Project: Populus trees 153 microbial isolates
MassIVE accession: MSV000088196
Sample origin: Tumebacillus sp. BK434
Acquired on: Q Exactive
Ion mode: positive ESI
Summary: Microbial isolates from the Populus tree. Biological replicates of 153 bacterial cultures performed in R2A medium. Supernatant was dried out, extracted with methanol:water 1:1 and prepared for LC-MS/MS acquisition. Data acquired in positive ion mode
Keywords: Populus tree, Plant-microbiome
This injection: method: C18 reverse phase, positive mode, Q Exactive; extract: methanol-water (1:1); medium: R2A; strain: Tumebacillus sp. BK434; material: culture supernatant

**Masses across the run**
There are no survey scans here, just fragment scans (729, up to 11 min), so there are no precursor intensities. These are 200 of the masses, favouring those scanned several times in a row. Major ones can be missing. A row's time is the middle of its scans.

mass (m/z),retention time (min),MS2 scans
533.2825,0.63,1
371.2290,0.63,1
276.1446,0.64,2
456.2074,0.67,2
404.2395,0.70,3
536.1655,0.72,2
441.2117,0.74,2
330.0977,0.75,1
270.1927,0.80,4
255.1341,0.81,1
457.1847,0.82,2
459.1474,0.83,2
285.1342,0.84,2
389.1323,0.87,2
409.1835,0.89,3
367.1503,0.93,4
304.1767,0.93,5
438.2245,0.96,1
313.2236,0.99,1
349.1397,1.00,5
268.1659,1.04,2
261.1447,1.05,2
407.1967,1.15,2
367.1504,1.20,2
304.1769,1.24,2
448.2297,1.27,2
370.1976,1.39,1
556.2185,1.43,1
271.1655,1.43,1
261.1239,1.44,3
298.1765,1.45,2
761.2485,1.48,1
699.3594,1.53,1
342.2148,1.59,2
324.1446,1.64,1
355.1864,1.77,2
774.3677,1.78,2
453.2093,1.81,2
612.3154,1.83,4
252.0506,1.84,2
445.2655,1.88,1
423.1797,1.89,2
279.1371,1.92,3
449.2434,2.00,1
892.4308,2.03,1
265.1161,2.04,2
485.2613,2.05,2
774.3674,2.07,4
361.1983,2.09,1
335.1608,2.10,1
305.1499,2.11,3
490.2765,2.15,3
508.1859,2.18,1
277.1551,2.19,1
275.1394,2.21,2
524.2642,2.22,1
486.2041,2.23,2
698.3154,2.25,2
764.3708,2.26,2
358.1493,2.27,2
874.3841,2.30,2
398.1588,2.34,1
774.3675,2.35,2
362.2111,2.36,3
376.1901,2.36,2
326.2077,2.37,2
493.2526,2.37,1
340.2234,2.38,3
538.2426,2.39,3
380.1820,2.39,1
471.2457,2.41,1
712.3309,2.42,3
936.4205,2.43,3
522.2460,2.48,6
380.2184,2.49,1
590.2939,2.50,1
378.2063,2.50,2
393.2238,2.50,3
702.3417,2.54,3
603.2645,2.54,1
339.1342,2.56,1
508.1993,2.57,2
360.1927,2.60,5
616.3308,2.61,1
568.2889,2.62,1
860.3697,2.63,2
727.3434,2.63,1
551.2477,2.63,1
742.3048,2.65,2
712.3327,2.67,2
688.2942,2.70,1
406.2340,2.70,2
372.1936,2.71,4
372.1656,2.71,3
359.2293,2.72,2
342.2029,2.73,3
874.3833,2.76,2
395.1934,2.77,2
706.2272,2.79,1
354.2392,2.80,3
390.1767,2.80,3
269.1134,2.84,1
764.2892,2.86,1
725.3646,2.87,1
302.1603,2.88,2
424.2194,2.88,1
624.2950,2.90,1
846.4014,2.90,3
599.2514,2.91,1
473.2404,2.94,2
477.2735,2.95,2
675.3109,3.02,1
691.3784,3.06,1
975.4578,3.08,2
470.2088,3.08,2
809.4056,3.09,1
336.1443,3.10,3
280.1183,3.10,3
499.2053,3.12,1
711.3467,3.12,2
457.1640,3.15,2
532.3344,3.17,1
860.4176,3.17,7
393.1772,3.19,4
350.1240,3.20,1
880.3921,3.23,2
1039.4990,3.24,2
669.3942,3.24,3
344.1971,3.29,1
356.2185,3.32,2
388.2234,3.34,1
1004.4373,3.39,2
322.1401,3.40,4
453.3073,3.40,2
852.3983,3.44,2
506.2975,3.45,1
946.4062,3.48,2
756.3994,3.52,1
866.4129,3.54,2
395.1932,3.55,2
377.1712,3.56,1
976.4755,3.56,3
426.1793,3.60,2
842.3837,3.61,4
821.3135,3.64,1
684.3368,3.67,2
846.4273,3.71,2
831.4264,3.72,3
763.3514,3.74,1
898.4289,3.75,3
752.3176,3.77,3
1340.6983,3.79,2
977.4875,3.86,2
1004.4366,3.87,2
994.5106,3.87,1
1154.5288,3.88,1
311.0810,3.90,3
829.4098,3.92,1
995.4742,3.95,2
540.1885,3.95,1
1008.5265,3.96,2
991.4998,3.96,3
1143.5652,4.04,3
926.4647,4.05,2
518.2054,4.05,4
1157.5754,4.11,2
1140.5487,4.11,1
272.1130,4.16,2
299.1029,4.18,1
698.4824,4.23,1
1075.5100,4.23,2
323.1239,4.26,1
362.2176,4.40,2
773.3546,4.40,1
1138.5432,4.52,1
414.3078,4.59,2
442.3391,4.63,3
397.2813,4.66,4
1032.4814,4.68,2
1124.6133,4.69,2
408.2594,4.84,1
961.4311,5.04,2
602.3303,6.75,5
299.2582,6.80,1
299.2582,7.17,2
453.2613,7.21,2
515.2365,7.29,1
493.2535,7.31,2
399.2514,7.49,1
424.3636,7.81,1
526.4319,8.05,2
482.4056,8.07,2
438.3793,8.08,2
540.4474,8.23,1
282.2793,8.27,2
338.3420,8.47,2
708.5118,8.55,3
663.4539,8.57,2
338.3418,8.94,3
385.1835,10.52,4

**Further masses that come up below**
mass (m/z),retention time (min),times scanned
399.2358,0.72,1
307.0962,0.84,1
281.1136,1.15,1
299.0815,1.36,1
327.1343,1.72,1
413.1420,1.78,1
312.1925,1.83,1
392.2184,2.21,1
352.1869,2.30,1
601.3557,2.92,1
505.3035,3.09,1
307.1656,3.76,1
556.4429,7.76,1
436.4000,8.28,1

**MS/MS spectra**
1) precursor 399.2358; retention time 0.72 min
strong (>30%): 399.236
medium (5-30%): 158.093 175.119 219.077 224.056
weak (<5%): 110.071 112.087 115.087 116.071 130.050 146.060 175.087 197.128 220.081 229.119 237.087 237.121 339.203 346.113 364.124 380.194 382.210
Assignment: [M+H]+ of C17H30N6O5; a weak lead is CC(C)CC(NC(=O)C1CCC(=O)N1)C(=O)NC(CCCN=C(N)N)C(=O)O or something close to it. (p = 0.50).
Ranked candidates for C17H30N6O5 [M+H]+: 14% CC(C)CC(NC(=O)C1CCC(=O)N1)C(=O)NC(CCCN=C(N)N)C(=O)O; 86% none of these
Peak formulas, by exact mass: 110.071 = C5H8N3+; 112.087 = C5H10N3+; 115.087 = C5H11N2O+; 116.071 = C5H10NO2+; 130.050 = C5H8NO3+; 146.060 = C9H8NO+; 158.093 = C6H12N3O2+; 175.087 = C10H11N2O+; 175.119 = C6H15N4O2+; 197.128 = C10H17N2O2+; 219.077 = C11H11N2O3+; 224.056 = C10H10NO5+ loss of C7H21N5; 229.119 = C10H17N2O4+ loss of C7H14N4O; 237.087 = C11H13N2O4+ loss of C6H18N4O; 237.121 = C10H15N5O2+•; 339.203 = C16H27N4O4+ loss of CH4N2O; 382.210 = C17H28N5O5+ loss of NH3; 399.236 = precursor

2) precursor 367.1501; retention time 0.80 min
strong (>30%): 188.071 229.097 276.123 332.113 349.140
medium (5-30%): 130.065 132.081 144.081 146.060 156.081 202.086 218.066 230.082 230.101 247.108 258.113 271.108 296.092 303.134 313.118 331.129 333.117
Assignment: Likely 1-beta-D-Glucopyranosyl-L-tryptophan, NC(Cc1cn(C2OC(CO)C(O)C(O)C2O)c2ccccc12)C(=O)O or a close isomer (C17H22N2O7, [M+H]+). (p = 0.84).
Peak formulas, by exact mass: 130.065 = C9H8N+; 132.081 = C9H10N+; 144.081 = C10H10N+; 146.060 = C9H8NO+; 156.081 = C11H10N+; 188.071 = C11H10NO2+ loss of C6H13NO5; 202.086 = C12H12NO2+ loss of C5H11NO5; 218.066 = C8H12NO6+ loss of C9H11NO; 229.097 = C13H13N2O2+ loss of C4H10O5; 230.082 = C13H12NO3+ loss of C4H11NO4; 247.108 = C13H15N2O3+ loss of C4H8O4; 258.113 = C15H16NO3+ loss of C2H7NO4; 271.108 = C15H15N2O3+; 276.123 = C15H18NO4+ loss of C2H5NO3; 296.092 = C17H14NO4+; 303.134 = C16H19N2O4+ loss of CH2O2 + H2O; 313.118 = C17H17N2O4+ loss of 3 H2O; 331.129 = C17H19N2O5+ loss of 2 H2O; 332.113 = C17H18NO6+ loss of H2O + NH3; 349.140 = C17H21N2O6+ loss of H2O

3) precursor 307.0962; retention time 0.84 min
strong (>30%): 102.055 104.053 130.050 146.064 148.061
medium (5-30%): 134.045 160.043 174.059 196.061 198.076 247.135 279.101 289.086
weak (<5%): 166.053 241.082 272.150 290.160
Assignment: [M+H]+ of C11H18N2O6S; a weak lead is CSCCC(NC(=O)C(CC(=O)O)NC(C)=O)C(=O)O or something close to it. (p = 0.50). Class: Carboxylic acids and derivatives.
Peak formulas, by exact mass: 102.055 = C4H8NO2+; 104.053 = C4H10NS+; 130.050 = C5H8NO3+ loss of C6H11NO3S; 134.045 = C4H8NO4+ loss of C7H11NO2S; 146.064 = C6H12NOS+ loss of C5H7NO5; 148.061 = C5H10NO4+ loss of C6H9NO2S; 160.043 = C6H10NO2S+ loss of C5H9NO4; 166.053 = C5H12NO3S+ loss of C6H7NO3; 174.059 = C7H12NO2S+ loss of C4H7NO4; 196.061 = C9H10NO4+; 198.076 = C9H12NO4+ loss of C2H7NO2S; 241.082 = C10H13N2O5+; 279.101 = C10H19N2O5S+ loss of CO; 289.086 = C11H17N2O5S+ loss of H2O

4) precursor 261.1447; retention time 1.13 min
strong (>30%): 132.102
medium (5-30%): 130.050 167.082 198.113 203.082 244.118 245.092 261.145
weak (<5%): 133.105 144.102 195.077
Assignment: Likely gamma-Glutamylleucine, CC(C)CC(NC(=O)CCC(N)C(=O)O)C(=O)O or a close isomer (C11H20N2O5, [M+H]+). (p = 0.72). Class: Carboxylic acids and derivatives.
Ranked candidates for C11H20N2O5 [M+H]+: 28% gamma-Glutamylleucine, CC(C)CC(NC(=O)CCC(N)C(=O)O)C(=O)O; 9% gamma-Glu-Ile, CCC(C)C(NC(=O)CCC(N)C(=O)O)C(=O)O; 63% none of these
Peak formulas, by exact mass: 130.050 = C5H8NO3+ loss of C6H13NO2; 132.102 = C6H14NO2+ loss of C5H7NO3; 144.102 = C7H14NO2+ loss of C4H7NO3; 167.082 = C8H11N2O2+; 195.077 = C9H11N2O3+; 198.113 = C10H16NO3+ loss of CH5NO2; 244.118 = C11H18NO5+ loss of NH3; 261.145 = precursor

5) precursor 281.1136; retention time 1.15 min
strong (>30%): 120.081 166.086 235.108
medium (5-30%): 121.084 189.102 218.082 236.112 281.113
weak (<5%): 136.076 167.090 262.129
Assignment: Level 3: C13H16N2O5 | [M+H]+ | Asp-Phe or isomer | NC(CC(=O)O)C(=O)NC(Cc1ccccc1)C(=O)O.
Peak formulas, by exact mass: 120.081 = C8H10N+ loss of C5H7NO5; 166.086 = C9H12NO2+ loss of C4H5NO3; 235.108 = C12H15N2O3+ loss of CH2O2; 281.113 = precursor

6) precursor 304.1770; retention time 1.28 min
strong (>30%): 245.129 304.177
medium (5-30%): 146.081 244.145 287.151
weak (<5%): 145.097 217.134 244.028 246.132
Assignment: [M+H]+ of C15H21N5O2; a weak lead is N=C(N)NCCCC1NC(=O)C(Cc2ccccc2)NC1=O or something close to it. (p = 0.65).
Peak formulas, by exact mass: 145.097 = C6H13N2O2+ loss of C9H9N3; 217.134 = C13H17N2O+ loss of C2H5N3O; 244.145 = C14H18N3O+ loss of CH4N2O; 245.129 = C14H17N2O2+ loss of CH5N3; 287.151 = C15H19N4O2+ loss of NH3; 304.177 = precursor

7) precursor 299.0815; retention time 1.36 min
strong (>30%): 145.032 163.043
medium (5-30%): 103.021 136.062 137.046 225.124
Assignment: [M+H]+ of C11H14N4O4S; a weak lead is 5'-Methylthioinosine, CSCC1OC(n2cnc3c(=O)[nH]cnc32)C(O)C1O or something close to it. (p = 0.65).
Ranked candidates for C11H14N4O4S [M+H]+: 26% 5'-Methylthioinosine, CSCC1OC(n2cnc3c(=O)[nH]cnc32)C(O)C1O; 4% CSC1OC(Cn2cnc3c(=O)[nH]cnc32)C(O)C1O; 3% CSC1C(O)C(CO)OC1n1cnc2c(=O)[nH]cnc21; 67% none of these
Peak formulas, by exact mass: 103.021 = C4H7OS+ loss of C7H8N4O3; 137.046 = C5H5N4O+ loss of C6H10O3S; 145.032 = C6H9O2S+ loss of C5H6N4O2; 163.043 = C6H11O3S+ loss of C5H4N4O

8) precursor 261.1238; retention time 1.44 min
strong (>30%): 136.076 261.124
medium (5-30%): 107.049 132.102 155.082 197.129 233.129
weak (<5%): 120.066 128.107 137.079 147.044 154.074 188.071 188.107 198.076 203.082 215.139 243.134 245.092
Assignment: [M+H]+ of C14H16N2O3: cyclo(tyrosyl-prolyl), O=C1NC(Cc2ccc(O)cc2)C(=O)N2CCCC12, or an isomer much like it. (p = 0.93).
Ranked candidates for C14H16N2O3 [M+H]+: 49% cyclo(tyrosyl-prolyl), O=C1NC(Cc2ccc(O)cc2)C(=O)N2CCCC12; 51% none of these
Peak formulas, by exact mass: 107.049 = C7H7O+ loss of C7H10N2O2; 120.066 = C4H10NO3+ loss of C10H7N; 136.076 = C8H10NO+ loss of C6H7NO2; 147.044 = C9H7O2+ loss of C5H10N2O; 155.082 = C7H11N2O2+ loss of C7H6O; 188.071 = C11H10NO2+ loss of C3H7NO; 188.107 = C12H14NO+ loss of C2H3NO2; 203.082 = C11H11N2O2+ loss of C3H6O; 233.129 = C13H17N2O2+ loss of CO; 245.092 = C13H13N2O3+ loss of CH4; 261.124 = precursor

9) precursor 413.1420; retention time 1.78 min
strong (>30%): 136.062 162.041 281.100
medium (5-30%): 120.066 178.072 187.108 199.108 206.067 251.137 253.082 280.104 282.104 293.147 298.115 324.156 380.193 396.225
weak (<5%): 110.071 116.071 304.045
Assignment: [M+H]+ of C15H20N6O8, probably N6-Threonylcarbamoyladenosine, CC(O)C(NC(=O)Nc1ncnc2c1ncn2C1OC(CO)C(O)C1O)C(=O)O. (p = 0.70). Class: Purine nucleosides.
Ranked candidates for C15H20N6O8 [M+H]+: 70% N6-Threonylcarbamoyladenosine, CC(O)C(NC(=O)Nc1ncnc2c1ncn2C1OC(CO)C(O)C1O)C(=O)O; 30% none of these
Peak formulas, by exact mass: 110.071 = C5H8N3+; 116.071 = C5H10NO2+; 120.066 = C4H10NO3+; 136.062 = C5H6N5+ protonated adenine; 162.041 = C6H4N5O+; 178.072 = C7H8N5O+; 187.108 = C8H15N2O3+; 199.108 = C9H15N2O3+; 206.067 = C8H8N5O2+; 253.082 = C11H13N2O5+ loss of C4H8N4O3; 280.104 = C11H14N5O4+ loss of C4H7NO4; 281.100 = C10H13N6O4+ loss of C5H8O4; 298.115 = C11H16N5O5+ loss of C4H5NO3

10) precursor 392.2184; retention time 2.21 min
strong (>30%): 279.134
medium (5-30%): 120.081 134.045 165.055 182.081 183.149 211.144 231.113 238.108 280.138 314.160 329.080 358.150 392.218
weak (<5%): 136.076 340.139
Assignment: [M+H]+ of C20H29N3O5; a weak lead is Ile-Pro-Tyr, CCC(C)C(N)C(=O)N1CCCC1C(=O)NC(Cc1ccc(O)cc1)C(=O)O or something close to it. (p = 0.52).
Ranked candidates for C20H29N3O5 [M+H]+: 15% Ile-Pro-Tyr, CCC(C)C(N)C(=O)N1CCCC1C(=O)NC(Cc1ccc(O)cc1)C(=O)O; 11% Leu-Pro-Tyr, CC(C)CC(N)C(=O)N1CCCC1C(=O)NC(Cc1ccc(O)cc1)C(=O)O; 74% none of these
Peak formulas, by exact mass: 120.081 = C8H10N+; 134.045 = C4H8NO4+; 136.076 = C8H10NO+; 165.055 = C9H9O3+; 182.081 = C9H12NO3+; 183.149 = C10H19N2O+; 211.144 = C11H19N2O2+ loss of C9H11NO3; 231.113 = C13H15N2O2+ loss of C7H15NO3; 238.108 = C12H16NO4+ loss of C8H14N2O; 279.134 = C14H19N2O4+ loss of C6H11NO; 392.218 = precursor

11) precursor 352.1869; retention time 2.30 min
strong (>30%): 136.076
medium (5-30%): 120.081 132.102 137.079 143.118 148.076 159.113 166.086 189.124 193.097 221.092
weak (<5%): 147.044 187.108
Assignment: [M+H]+ of C17H25N3O5; a weak lead is Tyr-Gly-Leu, CC(C)CC(NC(=O)CNC(=O)C(N)Cc1ccc(O)cc1)C(=O)O or something close to it. (p = 0.52).
Ranked candidates for C17H25N3O5 [M+H]+: 23% Tyr-Gly-Leu, CC(C)CC(NC(=O)CNC(=O)C(N)Cc1ccc(O)cc1)C(=O)O; 7% Tyr-Gly-Ile, CCC(C)C(NC(=O)CNC(=O)C(N)Cc1ccc(O)cc1)C(=O)O; 70% none of these
Peak formulas, by exact mass: 120.081 = C8H10N+; 132.102 = C6H14NO2+; 136.076 = C8H10NO+; 143.118 = C7H15N2O+; 147.044 = C9H7O2+; 148.076 = C9H10NO+; 159.113 = C7H15N2O2+ loss of C10H11NO3; 166.086 = C9H12NO2+ loss of C8H14N2O3; 187.108 = C8H15N2O3+ loss of C9H11NO2; 189.124 = C8H17N2O3+ loss of C9H9NO2; 193.097 = C10H13N2O2+ loss of C7H13NO3; 221.092 = C11H13N2O3+ loss of C6H13NO2

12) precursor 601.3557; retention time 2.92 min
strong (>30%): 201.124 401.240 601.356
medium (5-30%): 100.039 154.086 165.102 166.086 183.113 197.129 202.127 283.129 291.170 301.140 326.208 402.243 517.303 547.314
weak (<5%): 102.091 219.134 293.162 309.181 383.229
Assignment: Tentative: deferrioxamine E (C27H48N6O9, [M+H]+), O=C1CCC(=O)N(O)CCCCCNC(=O)CCC(=O)N(O)CCCCCNC(=O)CCC(=O)N(O)CCCCCN1, or a close isomer. (Phenylpropanoids and polyketides > Macrolactams).
Peak formulas, by exact mass: 100.039 = C4H6NO2+; 102.091 = C5H12NO+; 154.086 = C8H12NO2+; 165.102 = C9H13N2O+; 166.086 = C9H12NO2+; 183.113 = C9H15N2O2+; 201.124 = C9H17N2O3+; 219.134 = C9H19N2O4+; 283.129 = C13H19N2O5+; 401.240 = C18H33N4O6+; 601.356 = precursor

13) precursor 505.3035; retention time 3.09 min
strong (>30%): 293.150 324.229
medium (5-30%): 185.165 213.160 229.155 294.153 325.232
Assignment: [M+H]+ of C26H40N4O6; a weak lead is Neuromedin N (1-4), CCC(C)C(N)C(=O)N1CCCC1C(=O)NC(Cc1ccc(O)cc1)C(=O)NC(C(=O)O)C(C)CC or something close to it. A better scan would help confirm this. (p = 0.51).
Peak formulas, by exact mass: 185.165 = C10H21N2O+; 213.160 = C11H21N2O2+; 229.155 = C11H21N2O3+; 293.150 = C15H21N2O4+; 324.229 = C17H30N3O3+ loss of C9H11NO3

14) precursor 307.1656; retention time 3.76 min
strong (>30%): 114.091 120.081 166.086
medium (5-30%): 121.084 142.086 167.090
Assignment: [M+H]+ of C16H22N2O4; a weak lead is Acetyl-valyl-phenylalanine, CC(=O)NC(C(=O)NC(Cc1ccccc1)C(=O)O)C(C)C or something close to it. (p = 0.53).
Peak formulas, by exact mass: 114.091 = C6H12NO+ loss of C10H11NO3; 120.081 = C8H10N+ loss of C8H13NO4; 142.086 = C7H12NO2+ loss of C9H11NO2; 166.086 = C9H12NO2+ loss of C7H11NO2

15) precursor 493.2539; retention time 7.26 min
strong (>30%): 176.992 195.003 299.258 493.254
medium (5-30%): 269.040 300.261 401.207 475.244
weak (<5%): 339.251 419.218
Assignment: Lipid LPG 15:0 (C21H43O9P, [M+Na]+); chains and positions are not fixed. (p = 0.93).
Peak formulas, by exact mass: 176.992 = C3H7NaO5P+; 195.003 = C3H9NaO6P+; 269.040 = C6H15NaO8P+; 299.258 = C18H35O3+ loss of C3H8NaO6P; 339.251 = C18H36NaO4+ loss of C3H7O5P; 401.207 = C18H35NaO6P+ loss of C3H8O3; 419.218 = C18H37NaO7P+ loss of C3H6O2; 475.244 = C21H41NaO8P+ loss of H2O; 493.254 = precursor

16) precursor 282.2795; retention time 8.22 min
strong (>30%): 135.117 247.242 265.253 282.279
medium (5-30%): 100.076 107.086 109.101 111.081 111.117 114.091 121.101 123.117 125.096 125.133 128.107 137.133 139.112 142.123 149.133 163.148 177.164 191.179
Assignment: Tentatively the lipid FA 18:1 amide (C18H35NO, [M+H]+). (p = 0.52).
Peak formulas, by exact mass: 100.076 = C5H10NO+ loss of C13H26; 107.086 = C8H11+; 109.101 = C8H13+ loss of C10H23NO; 111.081 = C7H11O+ loss of C11H25N; 111.117 = C8H15+ loss of C10H21NO; 114.091 = C6H12NO+ loss of C12H24; 121.101 = C9H13+; 123.117 = C9H15+ loss of C9H21NO; 125.096 = C8H13O+ loss of C10H23N; 125.133 = C9H17+ loss of C9H19NO; 128.107 = C7H14NO+ loss of C11H22; 135.117 = C10H15+; 137.133 = C10H17+ loss of C8H19NO; 139.112 = C9H15O+ loss of C9H21N; 142.123 = C8H16NO+ loss of C10H20; 149.133 = C11H17+; 247.242 = C18H31+ loss of H2O + NH3; 265.253 = C18H33O+ loss of NH3; 282.279 = precursor

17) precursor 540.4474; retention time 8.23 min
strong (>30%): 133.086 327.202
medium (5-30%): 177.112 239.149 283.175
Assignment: [M+NH4]+ of C28H58O8; a weak lead is CCCCCCCCCCCCCCOCCOCCOCCOCCOCCOCCOCCO or something close to it. (p = 0.51). Class: Organooxygen compounds.
Peak formulas, by exact mass: 239.149 = C10H23O6+; 283.175 = C12H27O7+; 327.202 = C14H31O8+

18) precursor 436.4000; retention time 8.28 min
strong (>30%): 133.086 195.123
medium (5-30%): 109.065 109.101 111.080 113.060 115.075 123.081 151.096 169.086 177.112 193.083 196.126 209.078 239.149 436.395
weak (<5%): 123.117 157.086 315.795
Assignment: [M+NH4]+ of C24H50O5; a weak lead is 2-[2-[2-(2-hexadecoxyethoxy)ethoxy]ethoxy]ethanol, CCCCCCCCCCCCCCCCOCCOCCOCCOCCO or something close to it. (p = 0.67). Class: Organooxygen compounds.
Peak formulas, by exact mass: 109.065 = C7H9O+; 109.101 = C8H13+; 111.080 = C7H11O+; 113.060 = C6H9O2+; 115.075 = C6H11O2+; 123.081 = C8H11O+; 123.117 = C9H15+; 151.096 = C6H15O4+; 157.086 = C8H13O3+; 195.123 = C8H19O5+

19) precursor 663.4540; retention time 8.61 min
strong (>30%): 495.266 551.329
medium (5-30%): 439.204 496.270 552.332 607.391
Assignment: [M+H]+ of C42H63O4P, probably Tris(2,4-di-tert-butylphenyl)phosphate, CC(C)(C)c1ccc(OP(=O)(Oc2ccc(C(C)(C)C)cc2C(C)(C)C)Oc2ccc(C(C)(C)C)cc2C(C)(C)C)c(C(C)(C)C)c1. (p = 0.83). Class: Organic phosphoric acids and derivatives.
Ranked candidates for C42H63O4P [M+H]+: 83% Tris(2,4-di-tert-butylphenyl)phosphate, CC(C)(C)c1ccc(OP(=O)(Oc2ccc(C(C)(C)C)cc2C(C)(C)C)Oc2ccc(C(C)(C)C)cc2C(C)(C)C)c(C(C)(C)C)c1; 17% none of these
Peak formulas, by exact mass: 439.204 = C26H32O4P+; 495.266 = C30H40O4P+ loss of C12H24; 551.329 = C34H48O4P+ loss of C8H16; 607.391 = C38H56O4P+ loss of C4H8

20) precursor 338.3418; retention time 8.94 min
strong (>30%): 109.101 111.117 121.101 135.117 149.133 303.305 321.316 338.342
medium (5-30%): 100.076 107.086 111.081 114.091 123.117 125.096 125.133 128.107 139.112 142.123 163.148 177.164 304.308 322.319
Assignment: C22H43NO, seen as [M+H]+: FA 22:1 amide.
Peak formulas, by exact mass: 109.101 = C8H13+; 111.117 = C8H15+; 114.091 = C6H12NO+; 121.101 = C9H13+; 123.117 = C9H15+; 125.133 = C9H17+; 128.107 = C7H14NO+; 135.117 = C10H15+; 139.112 = C9H15O+ loss of C13H29N; 142.123 = C8H16NO+ loss of C14H28; 149.133 = C11H17+; 163.148 = C12H19+; 177.164 = C13H21+; 303.305 = C22H39+ loss of H2O + NH3; 321.316 = C22H41O+ loss of NH3; 338.342 = precursor

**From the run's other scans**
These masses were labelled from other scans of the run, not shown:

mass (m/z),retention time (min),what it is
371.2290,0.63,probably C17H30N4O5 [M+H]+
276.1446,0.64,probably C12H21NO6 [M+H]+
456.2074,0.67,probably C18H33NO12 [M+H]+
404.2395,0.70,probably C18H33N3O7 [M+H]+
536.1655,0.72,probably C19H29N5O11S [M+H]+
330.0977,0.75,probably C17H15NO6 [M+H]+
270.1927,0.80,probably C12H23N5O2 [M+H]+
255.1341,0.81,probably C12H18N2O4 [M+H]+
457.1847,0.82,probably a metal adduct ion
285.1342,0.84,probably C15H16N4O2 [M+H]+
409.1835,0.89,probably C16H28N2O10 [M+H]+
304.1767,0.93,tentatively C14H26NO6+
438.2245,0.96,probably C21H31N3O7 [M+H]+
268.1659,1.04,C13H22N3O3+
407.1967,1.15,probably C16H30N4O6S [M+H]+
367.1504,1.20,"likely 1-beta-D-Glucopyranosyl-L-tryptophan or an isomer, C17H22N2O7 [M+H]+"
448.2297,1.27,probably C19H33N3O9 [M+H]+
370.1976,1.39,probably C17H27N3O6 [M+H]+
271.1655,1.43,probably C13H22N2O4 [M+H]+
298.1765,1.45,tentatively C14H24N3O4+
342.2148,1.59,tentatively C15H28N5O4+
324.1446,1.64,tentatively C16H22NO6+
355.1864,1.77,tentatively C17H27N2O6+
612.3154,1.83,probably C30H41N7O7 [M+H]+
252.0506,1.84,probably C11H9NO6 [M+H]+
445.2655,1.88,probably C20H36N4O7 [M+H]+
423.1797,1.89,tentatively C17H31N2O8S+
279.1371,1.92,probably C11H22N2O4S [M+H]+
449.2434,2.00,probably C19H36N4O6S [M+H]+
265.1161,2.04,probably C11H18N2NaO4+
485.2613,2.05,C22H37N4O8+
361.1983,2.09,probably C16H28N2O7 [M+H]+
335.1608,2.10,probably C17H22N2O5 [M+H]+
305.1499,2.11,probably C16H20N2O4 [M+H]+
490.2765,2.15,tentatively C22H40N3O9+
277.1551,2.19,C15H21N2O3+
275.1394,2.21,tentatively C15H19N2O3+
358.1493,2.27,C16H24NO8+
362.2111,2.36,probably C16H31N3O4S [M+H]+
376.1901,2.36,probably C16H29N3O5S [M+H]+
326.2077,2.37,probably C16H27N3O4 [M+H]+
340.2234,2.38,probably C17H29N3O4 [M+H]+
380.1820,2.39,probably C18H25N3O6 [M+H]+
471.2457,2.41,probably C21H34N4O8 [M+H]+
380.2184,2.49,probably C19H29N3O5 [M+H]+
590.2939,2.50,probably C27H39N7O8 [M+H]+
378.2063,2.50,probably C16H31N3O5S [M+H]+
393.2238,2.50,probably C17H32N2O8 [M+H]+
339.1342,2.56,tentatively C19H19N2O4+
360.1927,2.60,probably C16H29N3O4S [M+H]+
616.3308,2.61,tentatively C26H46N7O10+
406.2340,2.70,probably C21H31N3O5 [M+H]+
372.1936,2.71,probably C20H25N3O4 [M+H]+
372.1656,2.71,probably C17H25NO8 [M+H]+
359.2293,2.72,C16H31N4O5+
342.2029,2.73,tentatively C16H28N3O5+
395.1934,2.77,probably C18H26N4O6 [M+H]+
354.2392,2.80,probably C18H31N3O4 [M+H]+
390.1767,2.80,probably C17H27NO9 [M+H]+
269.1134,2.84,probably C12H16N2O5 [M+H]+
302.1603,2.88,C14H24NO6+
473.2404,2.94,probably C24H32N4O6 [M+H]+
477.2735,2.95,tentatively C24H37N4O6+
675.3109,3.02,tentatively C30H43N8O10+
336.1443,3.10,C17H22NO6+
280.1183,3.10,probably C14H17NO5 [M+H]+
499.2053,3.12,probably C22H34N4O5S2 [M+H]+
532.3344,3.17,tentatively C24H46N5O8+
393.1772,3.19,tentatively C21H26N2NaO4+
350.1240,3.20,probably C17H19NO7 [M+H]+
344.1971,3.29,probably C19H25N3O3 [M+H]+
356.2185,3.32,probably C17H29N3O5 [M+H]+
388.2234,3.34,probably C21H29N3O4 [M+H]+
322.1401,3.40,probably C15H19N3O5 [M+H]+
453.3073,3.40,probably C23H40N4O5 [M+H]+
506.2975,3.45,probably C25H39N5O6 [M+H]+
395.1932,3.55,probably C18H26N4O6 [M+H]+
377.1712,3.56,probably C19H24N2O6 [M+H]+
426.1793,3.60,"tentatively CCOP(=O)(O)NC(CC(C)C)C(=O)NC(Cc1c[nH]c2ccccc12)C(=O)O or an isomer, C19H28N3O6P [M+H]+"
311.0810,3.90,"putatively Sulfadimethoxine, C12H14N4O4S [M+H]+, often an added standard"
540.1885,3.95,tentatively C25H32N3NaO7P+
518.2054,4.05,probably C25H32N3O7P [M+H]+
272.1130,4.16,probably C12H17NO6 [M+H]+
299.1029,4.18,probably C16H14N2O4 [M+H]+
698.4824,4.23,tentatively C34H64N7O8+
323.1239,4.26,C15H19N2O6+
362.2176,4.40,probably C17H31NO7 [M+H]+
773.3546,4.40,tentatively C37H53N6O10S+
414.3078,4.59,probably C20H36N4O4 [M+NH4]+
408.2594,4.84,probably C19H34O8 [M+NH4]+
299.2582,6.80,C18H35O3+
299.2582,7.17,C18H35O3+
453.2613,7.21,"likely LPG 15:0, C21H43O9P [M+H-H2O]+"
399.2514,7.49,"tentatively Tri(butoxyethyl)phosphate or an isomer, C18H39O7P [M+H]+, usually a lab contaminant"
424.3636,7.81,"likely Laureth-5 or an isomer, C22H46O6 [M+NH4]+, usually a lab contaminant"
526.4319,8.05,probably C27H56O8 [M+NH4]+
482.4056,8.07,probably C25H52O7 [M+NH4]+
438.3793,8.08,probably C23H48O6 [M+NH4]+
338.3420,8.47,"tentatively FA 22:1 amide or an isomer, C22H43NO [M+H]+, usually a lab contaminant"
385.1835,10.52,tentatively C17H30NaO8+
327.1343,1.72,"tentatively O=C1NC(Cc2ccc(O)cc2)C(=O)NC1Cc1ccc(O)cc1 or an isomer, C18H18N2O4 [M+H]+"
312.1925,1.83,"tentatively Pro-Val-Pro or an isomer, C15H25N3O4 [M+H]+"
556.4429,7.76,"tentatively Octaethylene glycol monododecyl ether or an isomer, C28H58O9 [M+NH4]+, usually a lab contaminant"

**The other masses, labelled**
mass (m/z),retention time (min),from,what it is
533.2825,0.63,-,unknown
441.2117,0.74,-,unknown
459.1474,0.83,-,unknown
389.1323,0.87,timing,probably [M+Na]+ of the molecule that gives 367.1503 (likely 1-beta-D-Glucopyranosyl-L-tryptophan or an isomer)
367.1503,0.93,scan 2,"likely 1-beta-D-Glucopyranosyl-L-tryptophan or an isomer, C17H22N2O7 [M+H]+"
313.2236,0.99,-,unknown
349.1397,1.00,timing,probably [M+H-H2O]+ of the molecule that gives 367.1503 (likely 1-beta-D-Glucopyranosyl-L-tryptophan or an isomer)
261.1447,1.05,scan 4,"likely gamma-Glutamylleucine or an isomer, C11H20N2O5 [M+H]+"
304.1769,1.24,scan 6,"tentatively N=C(N)NCCCC1NC(=O)C(Cc2ccccc2)NC1=O or an isomer, C15H21N5O2 [M+H]+"
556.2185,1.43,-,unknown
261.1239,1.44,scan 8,"cyclo(tyrosyl-prolyl) or an isomer, C14H16N2O3 [M+H]+"
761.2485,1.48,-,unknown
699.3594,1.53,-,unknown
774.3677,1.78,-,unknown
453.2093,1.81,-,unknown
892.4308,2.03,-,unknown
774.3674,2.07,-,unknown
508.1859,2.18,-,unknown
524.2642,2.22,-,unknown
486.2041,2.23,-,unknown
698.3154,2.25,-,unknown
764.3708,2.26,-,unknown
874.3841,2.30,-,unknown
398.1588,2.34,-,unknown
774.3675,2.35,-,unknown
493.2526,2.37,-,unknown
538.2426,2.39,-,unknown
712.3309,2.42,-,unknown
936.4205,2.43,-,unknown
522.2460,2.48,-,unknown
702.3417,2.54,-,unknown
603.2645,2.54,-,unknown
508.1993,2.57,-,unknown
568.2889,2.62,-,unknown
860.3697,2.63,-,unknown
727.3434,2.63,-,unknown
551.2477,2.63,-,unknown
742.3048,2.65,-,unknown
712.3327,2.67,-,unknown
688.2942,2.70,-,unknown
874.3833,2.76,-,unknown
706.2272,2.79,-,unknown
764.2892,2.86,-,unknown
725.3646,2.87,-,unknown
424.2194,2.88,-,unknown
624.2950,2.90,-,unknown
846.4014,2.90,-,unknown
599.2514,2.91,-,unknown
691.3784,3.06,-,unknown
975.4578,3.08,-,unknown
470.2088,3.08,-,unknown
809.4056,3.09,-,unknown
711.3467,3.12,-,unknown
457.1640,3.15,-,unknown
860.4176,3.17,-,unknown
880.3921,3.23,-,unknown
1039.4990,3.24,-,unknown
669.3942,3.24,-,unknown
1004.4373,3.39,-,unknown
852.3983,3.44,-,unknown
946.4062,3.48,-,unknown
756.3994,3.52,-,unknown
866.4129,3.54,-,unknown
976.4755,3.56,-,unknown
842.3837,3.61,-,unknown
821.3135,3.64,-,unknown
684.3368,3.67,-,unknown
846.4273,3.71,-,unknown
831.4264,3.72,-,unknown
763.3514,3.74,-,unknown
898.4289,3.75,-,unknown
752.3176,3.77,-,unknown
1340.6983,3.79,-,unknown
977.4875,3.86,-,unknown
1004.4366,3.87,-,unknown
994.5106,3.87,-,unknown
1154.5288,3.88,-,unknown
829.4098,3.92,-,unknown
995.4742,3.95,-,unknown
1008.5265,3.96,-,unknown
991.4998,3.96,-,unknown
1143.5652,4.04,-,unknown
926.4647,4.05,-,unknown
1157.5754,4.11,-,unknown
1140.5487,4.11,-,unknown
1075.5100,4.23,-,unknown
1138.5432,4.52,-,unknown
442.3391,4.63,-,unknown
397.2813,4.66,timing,probably [M+H]+ of the molecule that gives 414.3078 (C20H36N4O4)
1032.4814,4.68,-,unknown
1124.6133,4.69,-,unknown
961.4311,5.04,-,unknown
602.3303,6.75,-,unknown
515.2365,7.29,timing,probably [M+2Na-H]+ of the molecule that gives 493.2535 (LPG 15:0)
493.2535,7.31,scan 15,"LPG 15:0, C21H43O9P [M+Na]+"
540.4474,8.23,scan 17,"tentatively CCCCCCCCCCCCCCOCCOCCOCCOCCOCCOCCOCCO or an isomer, C28H58O8 [M+NH4]+, usually a lab contaminant"
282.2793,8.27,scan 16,"tentatively FA 18:1 amide, C18H35NO [M+H]+, usually a lab contaminant"
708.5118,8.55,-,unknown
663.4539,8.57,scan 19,"likely Tris(2,4-di-tert-butylphenyl)phosphate, C42H63O4P [M+H]+, usually a lab contaminant"
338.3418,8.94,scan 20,"putatively FA 22:1 amide, C22H43NO [M+H]+, usually a lab contaminant"
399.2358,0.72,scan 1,"tentatively CC(C)CC(NC(=O)C1CCC(=O)N1)C(=O)NC(CCCN=C(N)N)C(=O)O or an isomer, C17H30N6O5 [M+H]+"
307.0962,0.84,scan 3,"tentatively CSCCC(NC(=O)C(CC(=O)O)NC(C)=O)C(=O)O or an isomer, C11H18N2O6S [M+H]+"
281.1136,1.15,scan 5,"tentatively Asp-Phe or an isomer, C13H16N2O5 [M+H]+"
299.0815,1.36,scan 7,"tentatively 5'-Methylthioinosine or an isomer, C11H14N4O4S [M+H]+"
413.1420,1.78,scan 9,"likely N6-Threonylcarbamoyladenosine, C15H20N6O8 [M+H]+"
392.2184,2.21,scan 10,"tentatively Ile-Pro-Tyr or an isomer, C20H29N3O5 [M+H]+"
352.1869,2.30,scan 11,"tentatively Tyr-Gly-Leu or an isomer, C17H25N3O5 [M+H]+"
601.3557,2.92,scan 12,"tentatively deferrioxamine E or an isomer, C27H48N6O9 [M+H]+"
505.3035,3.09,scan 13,"tentatively Neuromedin N (1-4) or an isomer, C26H40N4O6 [M+H]+"
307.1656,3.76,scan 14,"tentatively Acetyl-valyl-phenylalanine or an isomer, C16H22N2O4 [M+H]+"
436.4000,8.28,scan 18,"tentatively 2-[2-[2-(2-hexadecoxyethoxy)ethoxy]ethoxy]ethanol or an isomer, C24H50O5 [M+NH4]+, usually a lab contaminant"

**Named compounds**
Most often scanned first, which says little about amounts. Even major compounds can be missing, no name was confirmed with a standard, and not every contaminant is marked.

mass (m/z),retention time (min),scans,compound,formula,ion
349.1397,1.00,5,likely 1-beta-D-Glucopyranosyl-L-tryptophan or an isomer,C17H22N2O7,probably [M+H-H2O]+
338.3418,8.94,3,"putatively FA 22:1 amide, usually a lab contaminant",C22H43NO,[M+H]+
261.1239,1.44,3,cyclo(tyrosyl-prolyl) or an isomer,C14H16N2O3,[M+H]+
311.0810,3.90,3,"putatively Sulfadimethoxine, often an added standard",C12H14N4O4S,[M+H]+
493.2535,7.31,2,LPG 15:0,C21H43O9P,[M+Na]+
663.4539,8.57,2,"likely Tris(2,4-di-tert-butylphenyl)phosphate, usually a lab contaminant",C42H63O4P,[M+H]+
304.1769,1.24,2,tentatively N=C(N)NCCCC1NC(=O)C(Cc2ccccc2)NC1=O or an isomer,C15H21N5O2,[M+H]+
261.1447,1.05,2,likely gamma-Glutamylleucine or an isomer,C11H20N2O5,[M+H]+
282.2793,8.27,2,"tentatively FA 18:1 amide, usually a lab contaminant",C18H35NO,[M+H]+
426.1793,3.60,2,tentatively CCOP(=O)(O)NC(CC(C)C)C(=O)NC(Cc1c[nH]c2ccccc12)C(=O)O or an isomer,C19H28N3O6P,[M+H]+
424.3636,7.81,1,"likely Laureth-5 or an isomer, usually a lab contaminant",C22H46O6,[M+NH4]+
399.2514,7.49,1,"tentatively Tri(butoxyethyl)phosphate or an isomer, usually a lab contaminant",C18H39O7P,[M+H]+
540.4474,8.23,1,"tentatively CCCCCCCCCCCCCCOCCOCCOCCOCCOCCOCCOCCO or an isomer, usually a lab contaminant",C28H58O8,[M+NH4]+
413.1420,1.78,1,likely N6-Threonylcarbamoyladenosine,C15H20N6O8,[M+H]+
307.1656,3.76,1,tentatively Acetyl-valyl-phenylalanine or an isomer,C16H22N2O4,[M+H]+
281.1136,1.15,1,tentatively Asp-Phe or an isomer,C13H16N2O5,[M+H]+
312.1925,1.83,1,tentatively Pro-Val-Pro or an isomer,C15H25N3O4,[M+H]+
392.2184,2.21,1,tentatively Ile-Pro-Tyr or an isomer,C20H29N3O5,[M+H]+
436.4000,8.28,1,"tentatively 2-[2-[2-(2-hexadecoxyethoxy)ethoxy]ethoxy]ethanol or an isomer, usually a lab contaminant",C24H50O5,[M+NH4]+
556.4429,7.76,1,"tentatively Octaethylene glycol monododecyl ether or an isomer, usually a lab contaminant",C28H58O9,[M+NH4]+
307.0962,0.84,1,tentatively CSCCC(NC(=O)C(CC(=O)O)NC(C)=O)C(=O)O or an isomer,C11H18N2O6S,[M+H]+
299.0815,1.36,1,tentatively 5'-Methylthioinosine or an isomer,C11H14N4O4S,[M+H]+
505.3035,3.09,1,tentatively Neuromedin N (1-4) or an isomer,C26H40N4O6,[M+H]+
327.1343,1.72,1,tentatively O=C1NC(Cc2ccc(O)cc2)C(=O)NC1Cc1ccc(O)cc1 or an isomer,C18H18N2O4,[M+H]+
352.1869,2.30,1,tentatively Tyr-Gly-Leu or an isomer,C17H25N3O5,[M+H]+
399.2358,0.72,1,tentatively CC(C)CC(NC(=O)C1CCC(=O)N1)C(=O)NC(CCCN=C(N)N)C(=O)O or an isomer,C17H30N6O5,[M+H]+
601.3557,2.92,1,tentatively deferrioxamine E or an isomer,C27H48N6O9,[M+H]+